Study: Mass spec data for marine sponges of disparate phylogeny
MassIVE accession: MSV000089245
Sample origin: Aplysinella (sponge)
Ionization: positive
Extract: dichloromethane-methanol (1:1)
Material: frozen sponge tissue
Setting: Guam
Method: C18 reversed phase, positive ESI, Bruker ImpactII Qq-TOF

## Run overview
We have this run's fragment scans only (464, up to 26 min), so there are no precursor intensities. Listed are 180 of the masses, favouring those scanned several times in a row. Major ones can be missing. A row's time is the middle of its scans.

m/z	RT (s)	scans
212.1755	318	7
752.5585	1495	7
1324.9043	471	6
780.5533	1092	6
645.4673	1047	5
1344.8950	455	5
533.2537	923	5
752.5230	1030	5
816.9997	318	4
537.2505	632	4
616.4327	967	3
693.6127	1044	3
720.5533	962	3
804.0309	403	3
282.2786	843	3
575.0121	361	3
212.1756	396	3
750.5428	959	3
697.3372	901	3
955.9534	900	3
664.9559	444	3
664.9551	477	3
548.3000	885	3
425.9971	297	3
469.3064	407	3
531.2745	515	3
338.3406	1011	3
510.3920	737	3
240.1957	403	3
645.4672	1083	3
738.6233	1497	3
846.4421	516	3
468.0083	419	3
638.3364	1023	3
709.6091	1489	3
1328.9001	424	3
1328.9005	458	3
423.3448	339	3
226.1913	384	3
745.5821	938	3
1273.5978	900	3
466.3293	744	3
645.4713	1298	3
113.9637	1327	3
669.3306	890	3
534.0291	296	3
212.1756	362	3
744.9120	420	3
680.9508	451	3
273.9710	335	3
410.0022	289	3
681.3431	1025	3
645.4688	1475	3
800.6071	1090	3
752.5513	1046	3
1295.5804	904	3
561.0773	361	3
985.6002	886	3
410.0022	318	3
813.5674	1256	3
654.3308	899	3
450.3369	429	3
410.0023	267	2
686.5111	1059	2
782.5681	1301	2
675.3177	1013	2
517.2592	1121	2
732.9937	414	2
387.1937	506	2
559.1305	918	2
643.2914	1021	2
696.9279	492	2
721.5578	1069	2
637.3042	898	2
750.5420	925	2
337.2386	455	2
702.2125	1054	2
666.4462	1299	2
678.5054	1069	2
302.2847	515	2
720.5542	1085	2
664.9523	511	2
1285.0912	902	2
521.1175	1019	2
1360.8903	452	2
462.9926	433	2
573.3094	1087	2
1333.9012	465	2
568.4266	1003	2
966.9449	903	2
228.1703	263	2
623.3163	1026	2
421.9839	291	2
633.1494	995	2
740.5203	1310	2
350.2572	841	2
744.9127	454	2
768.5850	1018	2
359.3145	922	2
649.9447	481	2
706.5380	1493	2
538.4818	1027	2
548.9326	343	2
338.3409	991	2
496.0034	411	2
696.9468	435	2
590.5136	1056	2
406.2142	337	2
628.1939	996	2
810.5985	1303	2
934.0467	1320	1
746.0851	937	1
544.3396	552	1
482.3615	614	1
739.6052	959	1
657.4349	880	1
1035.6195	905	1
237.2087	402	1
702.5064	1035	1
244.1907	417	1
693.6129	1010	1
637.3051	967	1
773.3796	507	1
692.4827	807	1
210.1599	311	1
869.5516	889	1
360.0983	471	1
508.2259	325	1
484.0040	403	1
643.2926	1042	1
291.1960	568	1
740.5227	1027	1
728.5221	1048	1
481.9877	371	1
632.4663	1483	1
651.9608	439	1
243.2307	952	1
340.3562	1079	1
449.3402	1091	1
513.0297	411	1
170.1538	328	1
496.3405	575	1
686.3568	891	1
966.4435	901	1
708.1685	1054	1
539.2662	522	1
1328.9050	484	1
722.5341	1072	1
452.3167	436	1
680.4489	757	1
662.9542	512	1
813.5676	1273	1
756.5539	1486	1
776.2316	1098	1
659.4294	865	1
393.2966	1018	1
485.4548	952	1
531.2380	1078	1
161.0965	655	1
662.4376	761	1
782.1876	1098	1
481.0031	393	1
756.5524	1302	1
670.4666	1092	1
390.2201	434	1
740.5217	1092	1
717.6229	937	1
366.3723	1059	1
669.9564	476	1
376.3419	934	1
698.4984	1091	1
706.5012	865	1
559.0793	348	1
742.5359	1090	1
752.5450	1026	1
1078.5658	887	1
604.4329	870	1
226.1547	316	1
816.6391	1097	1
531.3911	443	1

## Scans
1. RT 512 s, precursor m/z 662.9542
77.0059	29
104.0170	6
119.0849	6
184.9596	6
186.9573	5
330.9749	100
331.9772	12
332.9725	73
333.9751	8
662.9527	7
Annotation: [M+H]+ of C22H24Br2N4O6S2; best candidate, uncertain: O=C(NCCSSCCNC(=O)C(Cc1ccc(O)c(Br)c1)=NO)C(Cc1ccc(O)c(Br)c1)=NO. Confidence 0.63.
Ranked candidates for C22H24Br2N4O6S2 [M+H]+:
0.63 O=C(NCCSSCCNC(=O)C(Cc1ccc(O)c(Br)c1)=NO)C(Cc1ccc(O)c(Br)c1)=NO
0.37 none of these
Fragment ions:
662.9527 = C22H25Br2N4O6S2+ (precursor)
119.0849 = C9H11+
104.0170 = C3H6NOS+
77.0059 = C2H5OS+

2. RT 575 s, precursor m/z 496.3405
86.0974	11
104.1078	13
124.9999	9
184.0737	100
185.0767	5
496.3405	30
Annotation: Level 3: LPC 16:0 | C24H50NO7P | [M+H]+.
Fragment ions:
496.3405 = C24H51NO7P+ (precursor)
184.0737 = C5H15NO4P+
124.9999 = C2H6O4P+
104.1078 = C5H14NO+
86.0974 = C5H12N+

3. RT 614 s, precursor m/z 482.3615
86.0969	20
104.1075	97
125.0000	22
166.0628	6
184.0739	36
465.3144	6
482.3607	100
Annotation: Probably LPC O-16:0, C24H52NO6P, as [M+H]+. Confidence 0.83.
Fragment ions:
482.3607 = C24H53NO6P+ (precursor)
184.0739 = C5H15NO4P+
166.0628 = C5H13NO3P+
125.0000 = C2H6O4P+
104.1075 = C5H14NO+
86.0969 = C5H12N+

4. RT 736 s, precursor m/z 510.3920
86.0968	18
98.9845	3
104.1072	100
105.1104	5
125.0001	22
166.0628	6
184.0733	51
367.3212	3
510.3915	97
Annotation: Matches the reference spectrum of LPC O-18:0: C26H56NO6P, ion [M+H]+. (ether lysophosphatidylcholine).
Fragment ions:
510.3915 = C26H57NO6P+ (precursor)
184.0733 = C5H15NO4P+
166.0628 = C5H13NO3P+
125.0001 = C2H6O4P+
104.1072 = C5H14NO+
98.9845 = H4O4P+
86.0968 = C5H12N+

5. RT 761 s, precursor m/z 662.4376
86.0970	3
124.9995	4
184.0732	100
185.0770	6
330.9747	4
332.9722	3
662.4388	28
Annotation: Probably PS O-28:2, C34H64NO9P, as [M+H]+. Confidence 0.74.
Fragment ions:
662.4388 = C34H65NO9P+ (precursor)
184.0732 = C5H15NO4P+
124.9995 = C2H6O4P+

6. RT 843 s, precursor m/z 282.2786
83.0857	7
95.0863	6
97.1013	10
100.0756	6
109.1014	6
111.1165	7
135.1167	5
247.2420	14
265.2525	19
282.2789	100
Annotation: Level 3: C18H35NO | [M+H]+ | FA 18:1 amide or isomer. The chain is known only by its carbons and double bonds. Belongs to fatty acid amide.
Fragment ions:
282.2789 = C18H36NO+ (precursor)
265.2525 = C18H33O+ (NH3 lost)
247.2420 = C18H31+ (H2O + NH3 lost)
135.1167 = C10H15+
111.1165 = C8H15+
109.1014 = C8H13+
100.0756 = C5H10NO+
97.1013 = C7H13+
95.0863 = C7H11+
83.0857 = C6H11+

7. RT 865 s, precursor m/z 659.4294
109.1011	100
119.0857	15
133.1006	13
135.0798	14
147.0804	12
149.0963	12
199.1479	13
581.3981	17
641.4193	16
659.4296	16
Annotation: C42H58O6, [M+H]+: Fucoxanthin or an isomer (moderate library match). CC(=O)OC1CC(C)(C)C(=C=CC(C)=CC=CC(C)=CC=CC=C(C)C=CC=C(C)C(=O)CC23OC2(C)CC(O)CC3(C)C)C(C)(O)C1.
Fragment ions:
659.4296 = C42H59O6+ (precursor)
199.1479 = C15H19+
149.0963 = C10H13O+
147.0804 = C10H11O+
135.0798 = C9H11O+
133.1006 = C10H13+
119.0857 = C9H11+
109.1011 = C8H13+

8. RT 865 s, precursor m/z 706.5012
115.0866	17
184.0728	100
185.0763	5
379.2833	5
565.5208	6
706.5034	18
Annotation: Probably PS O-31:1, C37H72NO9P, as [M+H]+. Confidence 0.74.
Fragment ions:
706.5034 = C37H73NO9P+ (precursor)
565.5208 = C36H69O4+
379.2833 = C23H39O4+
184.0728 = C5H15NO4P+

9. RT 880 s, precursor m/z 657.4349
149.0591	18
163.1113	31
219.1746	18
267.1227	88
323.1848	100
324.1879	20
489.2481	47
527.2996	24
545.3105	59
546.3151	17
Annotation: [M+H]+ of C39H60O8; best candidate, uncertain: CC(C)(C)c1cc(CCC(=O)OCC(CO)(CO)COC(=O)CCc2cc(C(C)(C)C)c(O)c(C(C)(C)C)c2)cc(C(C)(C)C)c1O. Confidence 0.58. Class: Benzene and substituted derivatives.
Ranked candidates for C39H60O8 [M+H]+:
0.58 CC(C)(C)c1cc(CCC(=O)OCC(CO)(CO)COC(=O)CCc2cc(C(C)(C)C)c(O)c(C(C)(C)C)c2)cc(C(C)(C)C)c1O
0.04 CC(C)(C)c1cc(CCC(=O)OCC(C)(COC(=O)CCc2cc(C(C)(C)C)c(O)c(C(C)(C)C)c2)C(O)O)cc(C(C)(C)C)c1O
0.38 none of these
Fragment ions:
545.3105 = C31H45O8+
527.2996 = C31H43O7+
489.2481 = C27H37O8+
323.1848 = C18H27O5+
267.1227 = C14H19O5+
219.1746 = C15H23O+
163.1113 = C11H15O+
149.0591 = C9H9O2+

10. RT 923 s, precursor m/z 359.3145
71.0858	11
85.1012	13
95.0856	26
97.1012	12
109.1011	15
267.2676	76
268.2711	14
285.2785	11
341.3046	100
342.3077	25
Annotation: [M+H]+ of C21H42O4. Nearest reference: MG 18:0; the fit is partial.
Fragment ions:
341.3046 = C21H41O3+ (H2O lost)
285.2785 = C18H37O2+ (C3H6O2 lost)
267.2676 = C18H35O+ (C3H8O3 lost)
109.1011 = C8H13+
97.1012 = C7H13+
95.0856 = C7H11+
85.1012 = C6H13+
71.0858 = C5H11+

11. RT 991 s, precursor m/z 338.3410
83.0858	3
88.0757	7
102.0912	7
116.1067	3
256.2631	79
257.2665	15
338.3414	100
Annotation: [M+H]+ of C22H43NO; probably N-cyclohexylhexadecanamide, CCCCCCCCCCCCCCCC(=O)NC1CCCCC1 or a near isomer. Confidence 0.75. Class: Fatty Acyls.
Fragment ions:
338.3414 = C22H44NO+ (precursor)
256.2631 = C16H34NO+ (C6H10 lost)
102.0912 = C5H12NO+
88.0757 = C4H10NO+

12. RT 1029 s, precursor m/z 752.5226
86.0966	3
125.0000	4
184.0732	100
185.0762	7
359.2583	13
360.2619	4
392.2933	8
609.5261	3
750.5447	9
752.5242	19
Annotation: Lipid: PC 34:5 (C42H74NO8P, [M+H]+). Sum composition; the individual chains are not resolved.
Fragment ions:
752.5242 = C42H75NO8P+ (precursor)
359.2583 = C23H35O3+
184.0732 = C5H15NO4P+

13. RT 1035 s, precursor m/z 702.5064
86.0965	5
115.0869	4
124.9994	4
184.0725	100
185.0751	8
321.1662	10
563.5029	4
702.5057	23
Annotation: Level 3: PC 30:2 | C38H72NO8P | [M+H]+.
Fragment ions:
702.5057 = C38H73NO8P+ (precursor)
184.0725 = C5H15NO4P+
86.0965 = C5H12N+

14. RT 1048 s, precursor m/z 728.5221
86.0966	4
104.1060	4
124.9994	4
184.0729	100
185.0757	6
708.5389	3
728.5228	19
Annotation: [M+H]+ of PC 32:3, C40H74NO8P (rule-based lipid annotation).
Fragment ions:
728.5228 = C40H75NO8P+ (precursor)
184.0729 = C5H15NO4P+
124.9994 = C2H6O4P+
104.1060 = C5H14NO+

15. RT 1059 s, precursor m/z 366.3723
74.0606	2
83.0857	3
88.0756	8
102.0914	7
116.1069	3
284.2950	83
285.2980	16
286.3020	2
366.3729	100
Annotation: [M+H]+ of C24H47NO; probably N-cyclohexyloctadecanamide, CCCCCCCCCCCCCCCCCC(=O)NC1CCCCC1 or a near isomer. Confidence 0.78.
Fragment ions:
366.3729 = C24H48NO+ (precursor)
284.2950 = C18H38NO+ (C6H10 lost)
102.0914 = C5H12NO+
88.0756 = C4H10NO+
83.0857 = C6H11+

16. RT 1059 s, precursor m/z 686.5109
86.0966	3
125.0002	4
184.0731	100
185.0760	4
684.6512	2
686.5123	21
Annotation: Lipid: PC O-30:3 (C38H72NO7P, [M+H]+). Only the total of carbons and double bonds is known.
Fragment ions:
686.5123 = C38H73NO7P+ (precursor)
184.0731 = C5H15NO4P+

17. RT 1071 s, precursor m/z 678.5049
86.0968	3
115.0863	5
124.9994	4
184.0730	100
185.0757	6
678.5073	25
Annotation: [M+H]+ of PC 28:0, C36H72NO8P (rule-based lipid annotation).
Fragment ions:
678.5073 = C36H73NO8P+ (precursor)
184.0730 = C5H15NO4P+

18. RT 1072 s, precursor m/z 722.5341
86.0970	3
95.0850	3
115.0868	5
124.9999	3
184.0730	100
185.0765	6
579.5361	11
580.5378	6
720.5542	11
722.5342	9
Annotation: Tentatively the lipid PS O-32:0 (C38H76NO9P, [M+H]+). Confidence 0.69.
Fragment ions:
722.5342 = C38H77NO9P+ (precursor)
579.5361 = C37H71O4+
184.0730 = C5H15NO4P+

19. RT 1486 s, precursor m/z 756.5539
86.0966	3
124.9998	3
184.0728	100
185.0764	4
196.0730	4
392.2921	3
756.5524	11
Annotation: phosphatidylcholine; PC 34:3; C42H78NO8P; [M+H]+.
Fragment ions:
756.5524 = C42H79NO8P+ (precursor)
184.0728 = C5H15NO4P+

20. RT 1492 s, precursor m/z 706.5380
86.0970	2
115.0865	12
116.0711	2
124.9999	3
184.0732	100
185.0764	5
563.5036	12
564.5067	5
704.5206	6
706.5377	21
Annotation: Fragments are those of a phosphatidylcholine. Mass fits PC 30:0, C38H76NO8P, as [M+H]+.
Fragment ions:
706.5377 = C38H77NO8P+ (precursor)
563.5036 = C36H67O4+
184.0732 = C5H15NO4P+

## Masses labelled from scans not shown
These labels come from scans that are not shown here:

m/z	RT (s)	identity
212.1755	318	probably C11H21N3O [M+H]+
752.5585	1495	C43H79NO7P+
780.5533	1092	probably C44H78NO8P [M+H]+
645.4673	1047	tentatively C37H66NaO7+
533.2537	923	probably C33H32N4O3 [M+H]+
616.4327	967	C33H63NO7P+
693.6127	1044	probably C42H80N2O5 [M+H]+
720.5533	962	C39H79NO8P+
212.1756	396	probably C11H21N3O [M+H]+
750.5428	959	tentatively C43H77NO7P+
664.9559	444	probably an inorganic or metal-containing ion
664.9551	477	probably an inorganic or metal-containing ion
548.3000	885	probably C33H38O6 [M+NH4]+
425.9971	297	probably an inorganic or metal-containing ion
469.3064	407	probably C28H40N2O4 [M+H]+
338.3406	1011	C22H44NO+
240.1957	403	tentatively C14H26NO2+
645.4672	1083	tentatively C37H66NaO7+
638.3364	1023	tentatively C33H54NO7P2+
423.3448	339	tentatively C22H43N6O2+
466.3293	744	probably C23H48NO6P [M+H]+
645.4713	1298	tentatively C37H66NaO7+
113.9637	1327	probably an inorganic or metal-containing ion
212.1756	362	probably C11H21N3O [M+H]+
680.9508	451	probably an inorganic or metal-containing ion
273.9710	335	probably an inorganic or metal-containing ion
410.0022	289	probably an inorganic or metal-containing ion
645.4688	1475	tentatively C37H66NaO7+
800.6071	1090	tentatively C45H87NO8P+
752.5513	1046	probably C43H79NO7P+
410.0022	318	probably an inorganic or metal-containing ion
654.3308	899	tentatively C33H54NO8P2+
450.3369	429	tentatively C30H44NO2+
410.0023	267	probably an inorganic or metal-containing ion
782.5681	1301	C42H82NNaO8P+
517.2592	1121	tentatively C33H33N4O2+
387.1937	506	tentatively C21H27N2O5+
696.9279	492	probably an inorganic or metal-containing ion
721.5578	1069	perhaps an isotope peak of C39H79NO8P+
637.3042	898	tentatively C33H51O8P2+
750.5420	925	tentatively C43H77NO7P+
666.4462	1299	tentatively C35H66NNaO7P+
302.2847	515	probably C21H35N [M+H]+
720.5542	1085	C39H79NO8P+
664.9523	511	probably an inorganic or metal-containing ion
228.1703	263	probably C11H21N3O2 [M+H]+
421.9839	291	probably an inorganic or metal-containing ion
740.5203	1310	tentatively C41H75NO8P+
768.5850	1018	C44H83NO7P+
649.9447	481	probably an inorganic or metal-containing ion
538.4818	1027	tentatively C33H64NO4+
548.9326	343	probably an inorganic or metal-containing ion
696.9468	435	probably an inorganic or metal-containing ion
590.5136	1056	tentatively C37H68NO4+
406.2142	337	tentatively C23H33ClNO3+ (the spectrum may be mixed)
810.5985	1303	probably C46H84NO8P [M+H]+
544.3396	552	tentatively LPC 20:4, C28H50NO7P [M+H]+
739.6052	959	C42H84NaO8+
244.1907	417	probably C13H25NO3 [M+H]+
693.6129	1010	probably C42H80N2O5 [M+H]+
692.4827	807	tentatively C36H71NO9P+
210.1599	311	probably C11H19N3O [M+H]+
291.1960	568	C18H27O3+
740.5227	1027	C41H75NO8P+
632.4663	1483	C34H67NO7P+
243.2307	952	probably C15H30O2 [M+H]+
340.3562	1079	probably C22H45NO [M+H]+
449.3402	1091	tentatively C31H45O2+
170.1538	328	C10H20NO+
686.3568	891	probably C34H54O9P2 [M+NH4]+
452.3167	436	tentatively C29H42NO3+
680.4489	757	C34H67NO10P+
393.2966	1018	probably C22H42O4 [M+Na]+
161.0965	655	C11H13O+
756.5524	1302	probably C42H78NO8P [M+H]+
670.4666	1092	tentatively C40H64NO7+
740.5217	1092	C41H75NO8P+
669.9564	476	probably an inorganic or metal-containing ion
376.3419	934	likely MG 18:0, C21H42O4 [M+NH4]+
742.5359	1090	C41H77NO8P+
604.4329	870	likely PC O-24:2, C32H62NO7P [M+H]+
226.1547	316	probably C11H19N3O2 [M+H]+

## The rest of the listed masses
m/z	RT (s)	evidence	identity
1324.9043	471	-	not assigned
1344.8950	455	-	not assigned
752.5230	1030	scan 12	PC 34:5, C42H74NO8P [M+H]+
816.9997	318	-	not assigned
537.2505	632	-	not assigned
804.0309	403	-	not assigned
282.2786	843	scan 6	tentatively FA 18:1 amide or an isomer, C18H35NO [M+H]+, usually a lab contaminant
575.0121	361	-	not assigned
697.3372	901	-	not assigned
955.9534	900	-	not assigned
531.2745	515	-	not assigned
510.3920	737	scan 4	putatively LPC O-18:0, C26H56NO6P [M+H]+
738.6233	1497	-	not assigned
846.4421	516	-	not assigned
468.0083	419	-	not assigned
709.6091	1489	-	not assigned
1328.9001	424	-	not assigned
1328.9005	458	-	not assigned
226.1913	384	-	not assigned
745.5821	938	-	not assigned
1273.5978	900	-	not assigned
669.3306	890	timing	probably [M+H]+ of the molecule that gives 686.3568 (C34H54O9P2)
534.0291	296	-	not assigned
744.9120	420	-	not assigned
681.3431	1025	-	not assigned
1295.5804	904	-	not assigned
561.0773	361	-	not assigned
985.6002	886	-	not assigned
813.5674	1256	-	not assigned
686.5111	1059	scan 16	PC O-30:3, C38H72NO7P [M+H]+
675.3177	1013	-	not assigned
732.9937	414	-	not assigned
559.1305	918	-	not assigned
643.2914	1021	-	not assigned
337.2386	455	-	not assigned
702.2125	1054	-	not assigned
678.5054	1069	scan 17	PC 28:0, C36H72NO8P [M+H]+
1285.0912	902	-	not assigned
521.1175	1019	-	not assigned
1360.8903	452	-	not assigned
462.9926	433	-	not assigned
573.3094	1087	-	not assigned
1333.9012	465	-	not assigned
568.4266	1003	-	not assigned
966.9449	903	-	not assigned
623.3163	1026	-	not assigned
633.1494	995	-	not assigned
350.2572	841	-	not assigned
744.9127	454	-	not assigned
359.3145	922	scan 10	tentatively MG 18:0 or an isomer, C21H42O4 [M+H]+
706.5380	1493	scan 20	PC 30:0, C38H76NO8P [M+H]+
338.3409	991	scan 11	likely N-cyclohexylhexadecanamide or an isomer, C22H43NO [M+H]+, usually a lab contaminant
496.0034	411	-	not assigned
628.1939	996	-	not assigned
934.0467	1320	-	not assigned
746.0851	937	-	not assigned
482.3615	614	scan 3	likely LPC O-16:0, C24H52NO6P [M+H]+
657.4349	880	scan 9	tentatively CC(C)(C)c1cc(CCC(=O)OCC(CO)(CO)COC(=O)CCc2cc(C(C)(C)C)c(O)c(C(C)(C)C)c2)cc(C(C)(C)C)c1O, C39H60O8 [M+H]+, usually a lab contaminant
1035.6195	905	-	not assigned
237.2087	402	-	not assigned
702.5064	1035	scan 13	PC 30:2, C38H72NO8P [M+H]+
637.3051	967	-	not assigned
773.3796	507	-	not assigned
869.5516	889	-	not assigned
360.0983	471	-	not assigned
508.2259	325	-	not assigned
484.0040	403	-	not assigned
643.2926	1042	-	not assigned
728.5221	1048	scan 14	PC 32:3, C40H74NO8P [M+H]+
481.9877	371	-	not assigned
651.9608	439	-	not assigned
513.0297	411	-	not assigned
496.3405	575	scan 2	LPC 16:0, C24H50NO7P [M+H]+
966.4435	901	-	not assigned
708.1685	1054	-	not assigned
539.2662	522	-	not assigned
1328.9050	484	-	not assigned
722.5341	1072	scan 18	tentatively PS O-32:0, C38H76NO9P [M+H]+
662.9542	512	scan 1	tentatively O=C(NCCSSCCNC(=O)C(Cc1ccc(O)c(Br)c1)=NO)C(Cc1ccc(O)c(Br)c1)=NO, C22H24Br2N4O6S2 [M+H]+
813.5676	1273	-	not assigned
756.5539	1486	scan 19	PC 34:3, C42H78NO8P [M+H]+
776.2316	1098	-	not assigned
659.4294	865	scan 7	tentatively Fucoxanthin or an isomer, C42H58O6 [M+H]+
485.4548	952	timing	probably [2M+H]+ of the molecule that gives 243.2307 (C15H30O2)
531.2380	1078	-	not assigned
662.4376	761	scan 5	likely PS O-28:2, C34H64NO9P [M+H]+
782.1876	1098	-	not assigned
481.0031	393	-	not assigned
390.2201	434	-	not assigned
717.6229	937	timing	probably [2M+H]+ of the molecule that gives 376.3419 (likely MG 18:0)
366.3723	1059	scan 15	likely N-cyclohexyloctadecanamide or an isomer, C24H47NO [M+H]+, usually a lab contaminant
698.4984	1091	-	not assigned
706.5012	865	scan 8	likely PS O-31:1, C37H72NO9P [M+H]+
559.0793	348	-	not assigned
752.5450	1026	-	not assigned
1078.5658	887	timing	probably [2M+NH4]+ of the molecule that gives 548.3000 (C33H38O6)
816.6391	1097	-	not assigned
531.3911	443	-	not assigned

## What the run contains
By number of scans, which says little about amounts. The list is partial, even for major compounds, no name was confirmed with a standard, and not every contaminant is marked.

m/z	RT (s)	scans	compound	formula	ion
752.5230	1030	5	PC 34:5	C42H74NO8P	[M+H]+
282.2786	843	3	tentatively FA 18:1 amide or an isomer, usually a lab contaminant	C18H35NO	[M+H]+
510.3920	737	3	putatively LPC O-18:0	C26H56NO6P	[M+H]+
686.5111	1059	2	PC O-30:3	C38H72NO7P	[M+H]+
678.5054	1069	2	PC 28:0	C36H72NO8P	[M+H]+
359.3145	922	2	tentatively MG 18:0 or an isomer	C21H42O4	[M+H]+
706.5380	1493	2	PC 30:0	C38H76NO8P	[M+H]+
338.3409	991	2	likely N-cyclohexylhexadecanamide or an isomer, usually a lab contaminant	C22H43NO	[M+H]+
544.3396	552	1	tentatively LPC 20:4	C28H50NO7P	[M+H]+
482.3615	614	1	likely LPC O-16:0	C24H52NO6P	[M+H]+
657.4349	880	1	tentatively CC(C)(C)c1cc(CCC(=O)OCC(CO)(CO)COC(=O)CCc2cc(C(C)(C)C)c(O)c(C(C)(C)C)c2)cc(C(C)(C)C)c1O, usually a lab contaminant	C39H60O8	[M+H]+
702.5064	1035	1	PC 30:2	C38H72NO8P	[M+H]+
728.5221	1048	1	PC 32:3	C40H74NO8P	[M+H]+
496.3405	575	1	LPC 16:0	C24H50NO7P	[M+H]+
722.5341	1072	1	tentatively PS O-32:0	C38H76NO9P	[M+H]+
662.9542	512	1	tentatively O=C(NCCSSCCNC(=O)C(Cc1ccc(O)c(Br)c1)=NO)C(Cc1ccc(O)c(Br)c1)=NO	C22H24Br2N4O6S2	[M+H]+
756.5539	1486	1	PC 34:3	C42H78NO8P	[M+H]+
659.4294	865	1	tentatively Fucoxanthin or an isomer	C42H58O6	[M+H]+
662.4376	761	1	likely PS O-28:2	C34H64NO9P	[M+H]+
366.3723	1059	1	likely N-cyclohexyloctadecanamide or an isomer, usually a lab contaminant	C24H47NO	[M+H]+
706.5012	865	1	likely PS O-31:1	C37H72NO9P	[M+H]+
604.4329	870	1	likely PC O-24:2	C32H62NO7P	[M+H]+